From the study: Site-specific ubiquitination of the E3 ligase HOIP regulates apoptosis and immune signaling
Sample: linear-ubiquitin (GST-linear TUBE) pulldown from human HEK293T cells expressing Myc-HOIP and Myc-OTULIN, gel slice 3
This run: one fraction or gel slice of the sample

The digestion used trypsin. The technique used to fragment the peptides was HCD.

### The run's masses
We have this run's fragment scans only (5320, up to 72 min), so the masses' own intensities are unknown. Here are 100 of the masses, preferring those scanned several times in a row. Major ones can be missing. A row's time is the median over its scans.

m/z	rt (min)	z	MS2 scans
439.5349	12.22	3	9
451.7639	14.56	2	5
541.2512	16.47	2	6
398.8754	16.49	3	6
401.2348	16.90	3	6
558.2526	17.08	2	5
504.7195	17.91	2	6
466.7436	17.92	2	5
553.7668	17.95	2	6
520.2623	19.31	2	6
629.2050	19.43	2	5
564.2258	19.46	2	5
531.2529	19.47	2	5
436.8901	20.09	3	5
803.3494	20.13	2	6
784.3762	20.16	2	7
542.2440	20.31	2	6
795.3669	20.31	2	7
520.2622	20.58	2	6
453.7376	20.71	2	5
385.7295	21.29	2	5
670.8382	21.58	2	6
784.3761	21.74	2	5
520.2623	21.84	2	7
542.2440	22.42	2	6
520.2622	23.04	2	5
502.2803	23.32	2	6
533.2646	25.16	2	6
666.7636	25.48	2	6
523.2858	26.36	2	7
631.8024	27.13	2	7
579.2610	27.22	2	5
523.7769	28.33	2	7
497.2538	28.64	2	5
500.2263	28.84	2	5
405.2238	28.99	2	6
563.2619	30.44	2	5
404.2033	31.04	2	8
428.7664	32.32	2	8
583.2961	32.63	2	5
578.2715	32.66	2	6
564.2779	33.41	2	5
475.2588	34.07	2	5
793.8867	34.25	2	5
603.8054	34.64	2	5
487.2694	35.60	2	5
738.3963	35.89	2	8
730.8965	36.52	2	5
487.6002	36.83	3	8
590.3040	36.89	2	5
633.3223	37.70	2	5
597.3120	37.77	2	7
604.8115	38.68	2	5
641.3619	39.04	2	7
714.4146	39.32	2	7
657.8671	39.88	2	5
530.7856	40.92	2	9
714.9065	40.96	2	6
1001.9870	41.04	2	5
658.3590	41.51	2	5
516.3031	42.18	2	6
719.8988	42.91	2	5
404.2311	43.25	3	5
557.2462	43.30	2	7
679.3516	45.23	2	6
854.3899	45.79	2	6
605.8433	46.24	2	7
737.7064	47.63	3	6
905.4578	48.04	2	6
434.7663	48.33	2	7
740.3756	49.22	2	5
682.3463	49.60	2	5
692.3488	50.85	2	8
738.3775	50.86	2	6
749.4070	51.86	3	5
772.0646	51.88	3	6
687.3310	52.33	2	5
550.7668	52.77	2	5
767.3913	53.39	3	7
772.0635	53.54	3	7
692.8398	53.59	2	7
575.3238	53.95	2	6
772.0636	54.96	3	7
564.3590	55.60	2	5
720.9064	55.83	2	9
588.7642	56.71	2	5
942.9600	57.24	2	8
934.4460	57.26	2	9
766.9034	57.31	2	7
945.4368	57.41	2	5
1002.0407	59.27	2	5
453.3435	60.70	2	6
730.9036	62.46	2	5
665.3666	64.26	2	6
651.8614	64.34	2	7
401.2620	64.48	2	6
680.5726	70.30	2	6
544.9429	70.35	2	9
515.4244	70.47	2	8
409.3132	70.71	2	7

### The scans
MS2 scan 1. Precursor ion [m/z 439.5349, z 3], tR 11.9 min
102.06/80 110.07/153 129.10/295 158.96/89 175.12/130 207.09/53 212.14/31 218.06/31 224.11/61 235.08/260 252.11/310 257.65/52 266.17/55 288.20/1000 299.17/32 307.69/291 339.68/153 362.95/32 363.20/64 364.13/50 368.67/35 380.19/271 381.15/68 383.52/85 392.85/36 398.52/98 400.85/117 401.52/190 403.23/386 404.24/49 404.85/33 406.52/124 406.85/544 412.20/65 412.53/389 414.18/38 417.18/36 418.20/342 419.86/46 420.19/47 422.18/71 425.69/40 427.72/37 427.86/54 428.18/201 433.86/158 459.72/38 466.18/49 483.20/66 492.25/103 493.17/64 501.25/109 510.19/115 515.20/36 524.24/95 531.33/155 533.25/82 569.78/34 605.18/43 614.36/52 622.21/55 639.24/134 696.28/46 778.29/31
Peaks accounted for:
y1 +R: 175.12
y2 +L: 288.20
y3 +D: 403.23
y4 +K: 531.33
y4++: 266.17
y5++ +M[Oxidation]: 339.68
y8++ +EEE: 533.25
y9+++ +H: 401.52
b2 +NH: 252.11
b3 +E: 381.15
b4 +E: 510.19
b5 +E: 639.24
b8++ +M[Oxidation]KD: 515.20
y4-NH3++: 257.65
y5-CH4SO: 614.36
y5-CH4SO++: 307.69
y7-H2O++: 459.72
y8-CH4SO++: 501.25
y8-H2O++: 524.24
b2-NH3: 235.08
b3-NH3: 364.13
b4-NH3: 493.17
b5-NH3: 622.21
a2: 224.11
prec-CH4SO+++: 418.20
prec-NH3+++: 433.86
E immonium: 102.06
H immonium: 110.07
Assignment: NHEEEM[Oxidation]KDLR
ID confidence: very high
From: Keratin, type I cytoskeletal 10 (KRT10, P13645) (or a close relative), a common contaminant

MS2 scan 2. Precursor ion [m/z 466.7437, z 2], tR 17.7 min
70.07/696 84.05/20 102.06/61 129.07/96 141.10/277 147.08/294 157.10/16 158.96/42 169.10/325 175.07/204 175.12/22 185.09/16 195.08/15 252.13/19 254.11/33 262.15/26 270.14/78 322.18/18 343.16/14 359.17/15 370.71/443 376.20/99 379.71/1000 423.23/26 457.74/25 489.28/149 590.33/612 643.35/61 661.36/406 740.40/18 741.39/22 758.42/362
Peaks accounted for:
y1 +R: 175.12
y4 +ADK: 489.28
y5 +T: 590.33
y6 +A: 661.36
y7 +P: 758.42
y7++: 379.71
y8++ +S: 423.23
b2 +SS: 175.07
b4 +PA: 343.16
y6-H2O: 643.35
y6-H2O++: 322.18
y7-H2O: 740.40
y7-NH3: 741.39
y7-H2O++: 370.71
b3-H2O: 254.11
a2: 147.08
prec-H2O++: 457.74
PA-CO internal: 141.10
SP-CO internal: 157.10
PA internal: 169.10
SP internal: 185.09
PAT-H2O internal: 252.13
PAT internal: 270.14
P immonium: 70.07
Assignment: SSPATADKR
ID confidence: very high
From: Protein Shroom3 (SHROOM3, Q8TF72)

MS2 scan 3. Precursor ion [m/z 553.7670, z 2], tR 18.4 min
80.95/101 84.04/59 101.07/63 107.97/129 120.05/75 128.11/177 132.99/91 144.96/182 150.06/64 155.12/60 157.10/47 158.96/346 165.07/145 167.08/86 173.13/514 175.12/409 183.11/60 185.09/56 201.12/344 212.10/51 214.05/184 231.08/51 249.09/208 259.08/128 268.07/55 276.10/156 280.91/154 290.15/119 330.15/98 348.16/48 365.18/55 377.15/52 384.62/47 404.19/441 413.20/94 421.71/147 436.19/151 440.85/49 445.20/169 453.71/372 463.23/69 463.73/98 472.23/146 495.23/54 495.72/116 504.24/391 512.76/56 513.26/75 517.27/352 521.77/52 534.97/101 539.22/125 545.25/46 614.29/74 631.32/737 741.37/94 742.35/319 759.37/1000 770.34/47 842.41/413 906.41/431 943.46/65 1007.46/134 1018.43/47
Peaks accounted for:
y1 +R: 175.12
y2 +D: 290.15
y3 +N: 404.19
y4 +L: 517.27
y5 +N: 631.32
y6 +Q: 759.37
y7 +M[Oxidation]: 906.41
y7++: 453.71
y8 +T: 1007.46
y8++: 504.24
b2 +VT: 201.12
b3 +M[Oxidation]: 348.16
y5-NH3: 614.29
y6-H2O: 741.37
y6-NH3: 742.35
y7-CH4SO: 842.41
y7-CH4SO++: 421.71
y7-NH3++: 445.20
y8-CH4SO: 943.46
y8-CH4SO++: 472.23
y8-H2O++: 495.23
y8-NH3++: 495.72
b2-H2O: 183.11
b3-H2O: 330.15
a2: 173.13
prec-CH4SO++: 521.77
prec-NH3++: 545.25
TM[Oxidation]-H2O internal: 231.08
TM[Oxidation] internal: 249.09
M[Oxidation]Q internal: 276.10
TM[Oxidation]Q internal: 377.15
Q-NH3 immonium: 84.04
Q immonium: 101.07
Assignment: VTM[Oxidation]QNLNDR
ID confidence: very high
From: Keratin, type I cytoskeletal 16 (KRT16, P08779) (or a close relative), a common contaminant

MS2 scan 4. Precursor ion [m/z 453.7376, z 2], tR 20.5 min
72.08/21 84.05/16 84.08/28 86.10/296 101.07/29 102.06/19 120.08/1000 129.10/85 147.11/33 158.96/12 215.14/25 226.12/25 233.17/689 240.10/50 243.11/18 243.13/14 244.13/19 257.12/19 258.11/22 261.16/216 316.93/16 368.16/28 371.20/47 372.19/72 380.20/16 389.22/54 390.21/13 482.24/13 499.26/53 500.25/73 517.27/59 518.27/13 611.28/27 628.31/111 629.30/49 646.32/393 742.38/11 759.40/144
Peaks accounted for:
y1 +K: 147.11
y3 +QN: 389.22
y4 +Q: 517.27
y6 +LE: 759.40
y6++: 380.20
b2 +FL: 261.16
b5 +EQQ: 646.32
y1-H2O: 129.10
y2-NH3: 244.13
y3-H2O: 371.20
y4-H2O: 499.26
y6-NH3: 742.38
b3-H2O: 372.19
b4-H2O: 500.25
b5-H2O: 628.31
b5-NH3: 629.30
a2: 233.17
LE-CO internal: 215.14
EQ-H2O internal: 240.10
QN internal: 243.11
LE internal: 243.13
QQ internal: 257.12
EQ internal: 258.11
E-H2O immonium: 84.05
K-NH3 immonium: 84.08
L/I immonium: 86.10
Q immonium: 101.07
E immonium: 102.06
F immonium: 120.08
Assignment: FLEQQNK
ID confidence: very high
From: Keratin, type II cytoskeletal 6A (KRT6A, P02538) (or a close relative), a common contaminant

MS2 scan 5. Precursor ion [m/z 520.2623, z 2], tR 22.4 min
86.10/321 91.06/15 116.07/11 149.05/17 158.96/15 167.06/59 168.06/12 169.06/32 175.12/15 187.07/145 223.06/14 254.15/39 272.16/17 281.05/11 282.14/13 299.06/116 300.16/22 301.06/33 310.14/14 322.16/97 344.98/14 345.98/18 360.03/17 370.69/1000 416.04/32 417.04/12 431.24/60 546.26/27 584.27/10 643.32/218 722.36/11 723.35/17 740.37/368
Peaks accounted for:
y1 +R: 175.12
y3 +QQ: 431.24
y4 +D: 546.26
y5 +P: 643.32
y5++: 322.16
y6 +P: 740.37
y6++: 370.69
b2 +EG: 187.07
b3 +I: 300.16
y6-H2O: 722.36
y6-NH3: 723.35
b2-H2O: 169.06
b3-H2O: 282.14
a3: 272.16
PPD internal: 310.14
L/I immonium: 86.10
Assignment: EGIPPDQQR
ID confidence: very high
From: Polyubiquitin-C (UBC, P0CG48) (or a close relative)

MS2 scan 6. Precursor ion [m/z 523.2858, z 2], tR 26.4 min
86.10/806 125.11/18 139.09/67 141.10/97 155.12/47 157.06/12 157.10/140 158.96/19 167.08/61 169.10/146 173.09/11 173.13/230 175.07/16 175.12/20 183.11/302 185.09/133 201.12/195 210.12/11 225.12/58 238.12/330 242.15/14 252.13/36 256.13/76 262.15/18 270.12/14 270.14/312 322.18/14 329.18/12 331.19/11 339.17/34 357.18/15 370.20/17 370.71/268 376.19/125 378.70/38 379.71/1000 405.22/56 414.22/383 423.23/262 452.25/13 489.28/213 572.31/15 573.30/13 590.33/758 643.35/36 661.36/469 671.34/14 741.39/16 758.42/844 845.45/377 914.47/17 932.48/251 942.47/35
Peaks accounted for:
y1 +R: 175.12
y2 +S: 262.15
y3 +N: 376.19
y4 +L: 489.28
y5 +T: 590.33
y6 +A: 661.36
y6++: 331.19
y7 +P: 758.42
y7++: 379.71
y8 +S: 845.45
y8++: 423.23
y9 +S: 932.48
b2 +LS: 201.12
y5-H2O: 572.31
y5-NH3: 573.30
y6-H2O: 643.35
y6-H2O++: 322.18
y7-NH3: 741.39
y7-H2O++: 370.71
y8-H2O++: 414.22
y9-H2O: 914.47
b2-H2O: 183.11
b3-H2O: 270.14
a2: 173.13
PA-CO internal: 141.10
SS-H2O internal: 157.06
SP-CO internal: 157.10
SP-H2O internal: 167.08
PA internal: 169.10
AT internal: 173.09
SS internal: 175.07
SP internal: 185.09
SPA-H2O internal: 238.12
SPA internal: 256.13
TLN internal: 329.18
SPAT internal: 357.18
L/I immonium: 86.10
Assignment: LSSPATLNSR
ID confidence: very high
From: Trypsin (P00761, Sus scrofa), a common contaminant

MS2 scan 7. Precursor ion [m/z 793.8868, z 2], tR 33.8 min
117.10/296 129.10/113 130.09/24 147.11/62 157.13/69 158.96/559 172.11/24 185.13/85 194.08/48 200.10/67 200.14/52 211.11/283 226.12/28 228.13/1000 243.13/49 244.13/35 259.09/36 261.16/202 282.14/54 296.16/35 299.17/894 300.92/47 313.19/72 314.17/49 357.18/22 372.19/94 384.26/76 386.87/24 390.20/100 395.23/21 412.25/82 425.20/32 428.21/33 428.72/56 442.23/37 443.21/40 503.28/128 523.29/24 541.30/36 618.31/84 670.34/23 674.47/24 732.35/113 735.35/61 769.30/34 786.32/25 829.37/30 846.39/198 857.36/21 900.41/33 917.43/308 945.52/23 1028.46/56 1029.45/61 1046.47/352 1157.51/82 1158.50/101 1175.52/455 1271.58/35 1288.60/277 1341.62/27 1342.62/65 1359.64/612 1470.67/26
Peaks accounted for:
y1 +K: 147.11
y2 +N: 261.16
y3 +E: 390.20
y4 +L: 503.28
y5 +D: 618.31
y6 +N: 732.35
y7 +N: 846.39
y8 +A: 917.43
y9 +E: 1046.47
y10 +E: 1175.52
y11 +L: 1288.60
y12 +A: 1359.64
b2 +VQ: 228.13
b3 +A: 299.17
b4 +L: 412.25
b5 +E: 541.30
b6 +E: 670.34
y1-H2O: 129.10
y1-NH3: 130.09
y2-NH3: 244.13
y3-H2O: 372.19
y7-NH3: 829.37
y8-NH3: 900.41
y9-H2O: 1028.46
y9-NH3: 1029.45
y10-H2O: 1157.51
y11-NH3: 1271.58
y12-H2O: 1341.62
y12-NH3: 1342.62
y13-NH3: 1470.67
y13-H2O++: 735.35
b2-NH3: 211.11
b3-NH3: 282.14
b4-NH3: 395.23
b5-H2O: 523.29
a2: 200.14
a4: 384.26
AL-CO internal: 157.13
QA-CO internal: 172.11
AL internal: 185.13
QA internal: 200.10
LE internal: 243.13
EE internal: 259.09
ALE-H2O internal: 296.16
QAL internal: 313.19
ALE internal: 314.17
LEN internal: 357.18
QALE internal: 442.23
ALEE internal: 443.21
y10-H2O isotope: 1158.50
Assignment: VQALEEANNDLENK
ID confidence: very high
From: Keratin, type I cytoskeletal 9 (KRT9, P35527) (or a close relative), a common contaminant

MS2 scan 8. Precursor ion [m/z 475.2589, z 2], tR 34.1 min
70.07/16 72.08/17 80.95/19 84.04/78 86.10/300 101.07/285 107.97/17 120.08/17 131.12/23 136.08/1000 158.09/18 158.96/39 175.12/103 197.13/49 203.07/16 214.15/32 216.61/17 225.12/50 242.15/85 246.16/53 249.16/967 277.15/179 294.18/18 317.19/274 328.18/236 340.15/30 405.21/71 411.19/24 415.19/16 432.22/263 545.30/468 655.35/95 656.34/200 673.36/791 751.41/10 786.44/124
Peaks accounted for:
y1 +R: 175.12
y2 +A: 246.16
y3 +A: 317.19
y4 +D: 432.22
y4++: 216.61
y5 +L: 545.30
y6 +Q: 673.36
y7 +L: 786.44
b2 +YL: 277.15
b3 +Q: 405.21
y1-NH3: 158.09
y4-NH3: 415.19
y6-H2O: 655.35
y6-NH3: 656.34
y6-H2O++: 328.18
a2: 249.16
LQ-CO internal: 214.15
LQ internal: 242.15
Q-NH3 immonium: 84.04
L/I immonium: 86.10
Q immonium: 101.07
Y immonium: 136.08
Assignment: YLQLDAAR
ID confidence: very high
From: E3 ubiquitin-protein ligase RNF31 (RNF31, Q96EP0)

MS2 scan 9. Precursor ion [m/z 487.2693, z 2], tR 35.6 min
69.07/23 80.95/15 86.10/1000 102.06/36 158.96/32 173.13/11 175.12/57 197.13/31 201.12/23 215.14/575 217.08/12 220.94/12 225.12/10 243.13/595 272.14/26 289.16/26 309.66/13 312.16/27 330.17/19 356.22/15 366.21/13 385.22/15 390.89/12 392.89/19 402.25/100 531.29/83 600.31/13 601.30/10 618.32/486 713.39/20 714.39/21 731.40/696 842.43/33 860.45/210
Peaks accounted for:
y1 +R: 175.12
y2 +N: 289.16
y3 +L: 402.25
y4 +E: 531.29
y5 +S: 618.32
y5++: 309.66
y6 +I: 731.40
y6++: 366.21
y7 +E: 860.45
b2 +IE: 243.13
b3 +I: 356.22
y2-NH3: 272.14
y3-NH3: 385.22
y5-H2O: 600.31
y5-NH3: 601.30
y6-H2O: 713.39
y7-H2O: 842.43
b2-H2O: 225.12
a2: 215.14
IS-CO internal: 173.13
IS internal: 201.12
SE internal: 217.08
EIS-H2O internal: 312.16
EIS internal: 330.17
L/I immonium: 86.10
E immonium: 102.06
Assignment: IEISELNR
ID confidence: very high
From: Keratin, type II cytoskeletal 1 (KRT1, P04264) (or a close relative), a common contaminant

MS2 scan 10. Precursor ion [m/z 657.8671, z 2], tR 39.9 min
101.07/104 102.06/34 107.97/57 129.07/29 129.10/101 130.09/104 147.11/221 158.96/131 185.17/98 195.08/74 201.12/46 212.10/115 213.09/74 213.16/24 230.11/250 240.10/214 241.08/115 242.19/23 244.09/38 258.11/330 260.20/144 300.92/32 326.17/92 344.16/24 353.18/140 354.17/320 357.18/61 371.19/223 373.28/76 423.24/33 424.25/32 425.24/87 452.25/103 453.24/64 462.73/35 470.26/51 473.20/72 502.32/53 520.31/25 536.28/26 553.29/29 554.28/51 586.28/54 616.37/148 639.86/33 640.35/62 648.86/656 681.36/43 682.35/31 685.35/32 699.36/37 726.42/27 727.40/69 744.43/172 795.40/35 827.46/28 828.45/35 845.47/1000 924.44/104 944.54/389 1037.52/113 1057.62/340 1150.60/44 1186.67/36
Peaks accounted for:
y1 +K: 147.11
y2 +L: 260.20
y3 +L: 373.28
y4 +E: 502.32
y5 +N: 616.37
y6 +Q: 744.43
y7 +T: 845.47
y7++: 423.24
y8 +V: 944.54
y9 +L: 1057.62
y10 +E: 1186.67
b2 +QE: 258.11
b3 +L: 371.19
b4 +V: 470.26
b6 +TQ: 699.36
y1-H2O: 129.10
y1-NH3: 130.09
y2-H2O: 242.19
y6-H2O: 726.42
y6-NH3: 727.40
y7-H2O: 827.46
y7-NH3: 828.45
y9-H2O++: 520.31
b2-H2O: 240.10
b2-NH3: 241.08
b3-H2O: 353.18
b3-NH3: 354.17
b4-H2O: 452.25
b4-NH3: 453.24
b5-H2O: 553.29
b5-NH3: 554.28
b6-H2O: 681.36
b6-NH3: 682.35
b7-H2O: 795.40
b8-H2O: 924.44
b9-H2O: 1037.52
b10-H2O: 1150.60
a1: 101.07
a2: 230.11
prec-H2O++: 648.86
LV-CO internal: 185.17
VT internal: 201.12
LV internal: 213.16
NE internal: 244.09
TQN internal: 344.16
NEL internal: 357.18
TQNE internal: 473.20
E immonium: 102.06
Assignment: QELVTQNELLK
ID confidence: very high
From: TNFAIP3-interacting protein 1 (TNIP1, Q15025)

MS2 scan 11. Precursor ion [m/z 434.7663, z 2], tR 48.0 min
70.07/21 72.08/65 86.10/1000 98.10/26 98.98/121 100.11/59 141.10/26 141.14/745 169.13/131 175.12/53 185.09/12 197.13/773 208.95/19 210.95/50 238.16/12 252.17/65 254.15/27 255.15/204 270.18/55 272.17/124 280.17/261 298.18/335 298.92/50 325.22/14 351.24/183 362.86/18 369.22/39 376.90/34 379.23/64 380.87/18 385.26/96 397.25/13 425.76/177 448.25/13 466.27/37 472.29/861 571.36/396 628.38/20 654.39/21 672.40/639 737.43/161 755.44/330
Peaks accounted for:
y1 +R: 175.12
y2 +P: 272.17
y4 +IS: 472.29
y5 +V: 571.36
y7 +SP: 755.44
b3 +LSP: 298.18
b4 +V: 397.25
y2-NH3: 255.15
y7-H2O: 737.43
y7-H2O++: 369.22
b3-H2O: 280.17
b4-H2O: 379.23
a3: 270.18
prec-H2O++: 425.76
PV-CO internal: 169.13
SP internal: 185.09
PV internal: 197.13
P immonium: 70.07
V immonium: 72.08
L/I immonium: 86.10
Assignment: LSPVISPR
ID confidence: high
Could also be: LSPVSIPR (very low)
Two adjacent residues could be the other way round.
From: Isoform 5 of 3',5'-cyclic-AMP phosphodiesterase 4D (PDE4D, Q08499-6) (or a close relative)

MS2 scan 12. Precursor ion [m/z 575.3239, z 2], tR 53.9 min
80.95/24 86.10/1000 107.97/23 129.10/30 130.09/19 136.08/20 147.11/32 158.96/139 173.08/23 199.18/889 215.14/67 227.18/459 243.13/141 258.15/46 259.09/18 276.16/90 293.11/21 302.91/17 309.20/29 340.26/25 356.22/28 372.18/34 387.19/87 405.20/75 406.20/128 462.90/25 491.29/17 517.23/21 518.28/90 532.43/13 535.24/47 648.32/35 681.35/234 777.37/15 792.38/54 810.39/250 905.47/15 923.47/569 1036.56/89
Peaks accounted for:
y1 +K: 147.11
y2 +E: 276.16
y3 +E: 405.20
y4 +L: 518.28
y5 +Y: 681.35
y6 +E: 810.39
y7 +L: 923.47
y8 +L: 1036.56
b2 +LL: 227.18
b3 +L: 340.26
y1-H2O: 129.10
y1-NH3: 130.09
y2-H2O: 258.15
y3-H2O: 387.19
y6-H2O: 792.38
y7-H2O: 905.47
a2: 199.18
LE-CO internal: 215.14
LE internal: 243.13
EE internal: 259.09
EY internal: 293.11
LLE internal: 356.22
LEE internal: 372.18
LEY internal: 406.20
EYLE internal: 535.24
L/I immonium: 86.10
Y immonium: 136.08
Assignment: LLLEYLEEK
ID confidence: very high
From: Glutathione S-transferase class-mu 26 kDa isozyme (P08515, Schistosoma japonicum)

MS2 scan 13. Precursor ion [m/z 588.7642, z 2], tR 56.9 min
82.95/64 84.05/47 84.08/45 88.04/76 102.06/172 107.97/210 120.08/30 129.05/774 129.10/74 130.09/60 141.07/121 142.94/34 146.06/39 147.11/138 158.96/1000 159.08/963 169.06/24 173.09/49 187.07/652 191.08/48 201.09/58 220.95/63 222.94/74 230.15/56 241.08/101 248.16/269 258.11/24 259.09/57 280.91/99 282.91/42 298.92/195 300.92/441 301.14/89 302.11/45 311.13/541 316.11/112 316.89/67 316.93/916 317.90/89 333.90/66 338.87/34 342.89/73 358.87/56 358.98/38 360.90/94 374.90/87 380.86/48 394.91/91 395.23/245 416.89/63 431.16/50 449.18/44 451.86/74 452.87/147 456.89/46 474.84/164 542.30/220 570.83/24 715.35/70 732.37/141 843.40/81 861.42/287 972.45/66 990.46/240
Peaks accounted for:
y1 +K: 147.11
y2 +T: 248.16
y3 +F: 395.23
y4 +F: 542.30
y5 +W[Trp->Kynurenin]: 732.37
y6 +E: 861.42
y7 +E: 990.46
b2 +DA: 187.07
b3 +E: 316.11
y1-H2O: 129.10
y1-NH3: 130.09
y2-H2O: 230.15
y5-NH3: 715.35
y6-H2O: 843.40
y7-H2O: 972.45
b2-H2O: 169.06
a1: 88.04
a2: 159.08
E-H2O immonium: 84.05
K-NH3 immonium: 84.08
E immonium: 102.06
F immonium: 120.08
Assignment: DAEEW[Trp->Kynurenin]FFTK
ID confidence: high
From: Keratin, type I cytoskeletal 14 (KRT14, P02533) (or a close relative), a common contaminant

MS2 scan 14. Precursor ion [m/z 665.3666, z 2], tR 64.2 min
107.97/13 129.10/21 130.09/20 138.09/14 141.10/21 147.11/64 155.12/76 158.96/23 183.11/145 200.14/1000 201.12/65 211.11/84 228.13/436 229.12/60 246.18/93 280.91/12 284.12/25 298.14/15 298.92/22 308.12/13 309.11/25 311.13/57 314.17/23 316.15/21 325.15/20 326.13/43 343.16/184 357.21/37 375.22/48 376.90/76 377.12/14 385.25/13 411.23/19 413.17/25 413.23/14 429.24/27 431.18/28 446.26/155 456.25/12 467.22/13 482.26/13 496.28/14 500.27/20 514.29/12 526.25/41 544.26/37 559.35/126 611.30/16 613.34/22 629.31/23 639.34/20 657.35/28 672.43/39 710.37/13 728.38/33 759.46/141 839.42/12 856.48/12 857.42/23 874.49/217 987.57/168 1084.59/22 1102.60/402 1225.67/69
Peaks accounted for:
y1 +K: 147.11
y2 +V: 246.18
y3 +E: 375.22
y4 +A: 446.26
y5 +I: 559.35
y6 +I: 672.43
y7 +S: 759.46
y8 +D: 874.49
y9 +L: 987.57
y10 +D: 1102.60
b2 +NL: 228.13
b3 +D: 343.16
b4 +L: 456.25
y1-H2O: 129.10
y1-NH3: 130.09
y3-H2O: 357.21
y4-NH3: 429.24
y8-H2O: 856.48
y10-H2O: 1084.59
b2-NH3: 211.11
b3-H2O: 325.15
b3-NH3: 326.13
a2: 200.14
SI-H2O internal: 183.11
SI internal: 201.12
LD internal: 229.12
LDS-H2O internal: 298.14
IAE internal: 314.17
LDS internal: 316.15
SIIA internal: 385.25
DLDS internal: 431.18
Assignment: NLDLDSIIAEVK
ID confidence: very high
From: Keratin, type II cytoskeletal 2 epidermal (KRT2, P35908) (or a close relative), a common contaminant

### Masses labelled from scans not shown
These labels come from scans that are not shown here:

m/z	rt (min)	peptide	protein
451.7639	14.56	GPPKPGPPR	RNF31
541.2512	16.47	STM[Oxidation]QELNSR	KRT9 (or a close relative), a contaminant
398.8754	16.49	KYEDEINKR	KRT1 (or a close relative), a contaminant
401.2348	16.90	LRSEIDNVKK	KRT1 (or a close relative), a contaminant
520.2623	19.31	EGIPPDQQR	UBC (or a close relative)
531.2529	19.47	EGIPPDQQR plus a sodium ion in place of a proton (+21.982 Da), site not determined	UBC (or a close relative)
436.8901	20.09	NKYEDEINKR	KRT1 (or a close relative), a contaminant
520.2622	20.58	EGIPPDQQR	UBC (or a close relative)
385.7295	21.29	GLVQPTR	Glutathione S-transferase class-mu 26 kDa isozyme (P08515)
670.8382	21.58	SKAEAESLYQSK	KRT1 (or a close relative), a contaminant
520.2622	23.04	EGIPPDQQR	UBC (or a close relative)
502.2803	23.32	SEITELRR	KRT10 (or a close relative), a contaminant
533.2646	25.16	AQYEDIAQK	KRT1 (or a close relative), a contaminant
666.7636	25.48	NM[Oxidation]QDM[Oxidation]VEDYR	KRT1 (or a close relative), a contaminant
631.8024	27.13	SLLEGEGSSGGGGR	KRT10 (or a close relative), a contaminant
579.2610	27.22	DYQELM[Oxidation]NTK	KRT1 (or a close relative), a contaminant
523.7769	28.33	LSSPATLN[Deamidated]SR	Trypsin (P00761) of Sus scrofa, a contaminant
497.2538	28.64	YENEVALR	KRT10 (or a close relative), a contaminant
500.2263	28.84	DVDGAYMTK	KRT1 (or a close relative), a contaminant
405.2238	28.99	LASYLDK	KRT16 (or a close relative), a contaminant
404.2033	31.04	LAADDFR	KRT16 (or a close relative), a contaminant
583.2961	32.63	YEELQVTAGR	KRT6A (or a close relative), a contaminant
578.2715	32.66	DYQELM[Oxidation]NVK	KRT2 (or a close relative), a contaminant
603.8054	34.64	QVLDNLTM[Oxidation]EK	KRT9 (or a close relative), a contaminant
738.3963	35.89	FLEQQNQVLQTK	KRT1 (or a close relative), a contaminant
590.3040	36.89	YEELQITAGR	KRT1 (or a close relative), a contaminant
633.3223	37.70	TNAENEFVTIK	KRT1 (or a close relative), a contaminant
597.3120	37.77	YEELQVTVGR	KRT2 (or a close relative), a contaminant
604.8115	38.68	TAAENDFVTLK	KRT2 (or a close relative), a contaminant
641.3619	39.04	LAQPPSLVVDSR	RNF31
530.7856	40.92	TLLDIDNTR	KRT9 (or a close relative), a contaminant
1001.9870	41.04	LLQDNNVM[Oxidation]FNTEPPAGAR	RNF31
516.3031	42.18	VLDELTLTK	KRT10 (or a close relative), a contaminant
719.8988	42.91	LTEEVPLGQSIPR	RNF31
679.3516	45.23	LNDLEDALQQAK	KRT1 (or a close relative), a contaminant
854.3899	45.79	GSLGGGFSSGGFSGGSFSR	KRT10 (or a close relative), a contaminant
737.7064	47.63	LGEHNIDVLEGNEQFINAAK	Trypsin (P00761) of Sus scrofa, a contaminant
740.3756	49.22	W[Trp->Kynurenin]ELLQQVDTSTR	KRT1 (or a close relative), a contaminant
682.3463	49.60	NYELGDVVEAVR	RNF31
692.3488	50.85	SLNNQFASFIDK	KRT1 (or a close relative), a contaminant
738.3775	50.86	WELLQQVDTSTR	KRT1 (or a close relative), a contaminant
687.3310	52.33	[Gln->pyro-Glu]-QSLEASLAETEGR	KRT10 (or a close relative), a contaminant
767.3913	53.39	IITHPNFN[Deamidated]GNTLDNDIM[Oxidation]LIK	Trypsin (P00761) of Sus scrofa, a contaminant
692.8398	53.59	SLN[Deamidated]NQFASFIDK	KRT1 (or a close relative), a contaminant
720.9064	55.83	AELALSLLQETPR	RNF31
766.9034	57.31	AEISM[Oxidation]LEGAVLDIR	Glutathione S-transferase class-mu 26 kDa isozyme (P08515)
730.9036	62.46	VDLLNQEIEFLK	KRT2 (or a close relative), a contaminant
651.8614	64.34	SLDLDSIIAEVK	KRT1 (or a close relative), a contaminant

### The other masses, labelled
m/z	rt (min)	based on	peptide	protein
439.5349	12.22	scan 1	NHEEEM[Oxidation]KDLR	KRT10 (or a close relative), a contaminant
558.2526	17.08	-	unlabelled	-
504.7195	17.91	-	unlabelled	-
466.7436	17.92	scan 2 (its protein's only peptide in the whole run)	SSPATADKR	SHROOM3 (rests on one peptide)
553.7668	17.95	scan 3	VTM[Oxidation]QNLNDR	KRT16 (or a close relative), a contaminant
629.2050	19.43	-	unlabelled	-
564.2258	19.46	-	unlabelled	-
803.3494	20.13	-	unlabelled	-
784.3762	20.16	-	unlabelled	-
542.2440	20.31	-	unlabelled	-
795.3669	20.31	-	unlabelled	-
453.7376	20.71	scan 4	FLEQQNK	KRT6A (or a close relative), a contaminant
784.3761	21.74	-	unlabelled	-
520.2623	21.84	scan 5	EGIPPDQQR	UBC (or a close relative)
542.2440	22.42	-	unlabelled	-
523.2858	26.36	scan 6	LSSPATLNSR	Trypsin (P00761) of Sus scrofa, a contaminant
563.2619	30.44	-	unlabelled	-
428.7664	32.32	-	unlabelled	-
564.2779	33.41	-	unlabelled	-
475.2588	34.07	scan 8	YLQLDAAR	RNF31
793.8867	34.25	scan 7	VQALEEANNDLENK	KRT9 (or a close relative), a contaminant
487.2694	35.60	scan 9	IEISELNR	KRT1 (or a close relative), a contaminant
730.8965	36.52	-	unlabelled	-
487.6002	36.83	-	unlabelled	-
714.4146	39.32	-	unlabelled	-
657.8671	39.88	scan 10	QELVTQNELLK	TNIP1
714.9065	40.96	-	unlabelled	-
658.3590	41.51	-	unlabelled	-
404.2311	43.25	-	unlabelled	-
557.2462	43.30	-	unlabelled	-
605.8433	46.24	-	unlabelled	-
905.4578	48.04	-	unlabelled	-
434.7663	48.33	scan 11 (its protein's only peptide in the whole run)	LSPVISPR	PDE4D (or a close relative) (rests on one peptide)
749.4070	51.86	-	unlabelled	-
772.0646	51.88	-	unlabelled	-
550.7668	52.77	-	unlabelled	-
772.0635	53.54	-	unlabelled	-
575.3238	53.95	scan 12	LLLEYLEEK	Glutathione S-transferase class-mu 26 kDa isozyme (P08515)
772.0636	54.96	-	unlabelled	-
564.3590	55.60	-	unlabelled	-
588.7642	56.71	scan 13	DAEEW[Trp->Kynurenin]FFTK	KRT14 (or a close relative), a contaminant
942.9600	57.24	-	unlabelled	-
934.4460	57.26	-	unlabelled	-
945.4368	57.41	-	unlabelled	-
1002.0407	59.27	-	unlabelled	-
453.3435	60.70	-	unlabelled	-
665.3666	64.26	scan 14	NLDLDSIIAEVK	KRT2 (or a close relative), a contaminant
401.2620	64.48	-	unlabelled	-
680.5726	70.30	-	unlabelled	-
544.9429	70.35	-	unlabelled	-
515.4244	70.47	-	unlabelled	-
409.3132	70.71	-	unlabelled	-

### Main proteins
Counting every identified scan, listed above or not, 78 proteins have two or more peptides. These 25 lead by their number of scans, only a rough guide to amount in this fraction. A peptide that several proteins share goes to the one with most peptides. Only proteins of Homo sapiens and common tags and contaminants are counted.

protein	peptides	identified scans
Keratin, type II cytoskeletal 1 (KRT1, P04264), a common contaminant	50	249
Polyubiquitin-C (UBC, P0CG48) (or a close relative)	15	191
Keratin, type I cytoskeletal 10 (KRT10, P13645), a common contaminant	34	177
E3 ubiquitin-protein ligase RNF31 (RNF31, Q96EP0)	54	174
Keratin, type II cytoskeletal 2 epidermal (KRT2, P35908), a common contaminant	44	162
Keratin, type I cytoskeletal 9 (KRT9, P35527), a common contaminant	30	133
Keratin, type I cytoskeletal 16 (KRT16, P08779), a common contaminant	45	128
Trypsin (P00761, Sus scrofa), a common contaminant	17	109
Keratin, type II cytoskeletal 6A (KRT6A, P02538), a common contaminant	35	97
TNFAIP3-interacting protein 1 (TNIP1, Q15025)	7	60
Glutathione S-transferase class-mu 26 kDa isozyme (P08515, Schistosoma japonicum)	16	59
Clathrin heavy chain 1 (CLTC, Q00610)	32	47
Keratin, type I cytoskeletal 14 (KRT14, P02533), a common contaminant	18	47
Keratin, type II cytoskeletal 5 (KRT5, P13647), a common contaminant	23	41
Bifunctional glutamate/proline--tRNA ligase (EPRS1, P07814)	27	36
Desmoplakin (DSP, P15924)	22	25
Isoleucine--tRNA ligase, cytoplasmic (IARS1, P41252)	16	24
Heat shock 70 kDa protein 1A (HSPA1A, P0DMV8)	14	22
Hornerin (HRNR, Q86YZ3), a common contaminant	13	21
Junction plakoglobin (JUP, P14923)	16	19
Eukaryotic translation initiation factor 3 subunit A (EIF3A, Q14152)	17	17
Coatomer subunit alpha (COPA, P53621)	16	17
Heat shock protein HSP 90-beta (HSP90AB1, P08238)	13	17
Keratin, type I cytoskeletal 17 (KRT17, Q04695), a common contaminant	9	17
Desmoglein-1 (DSG1, Q02413), a common contaminant	7	12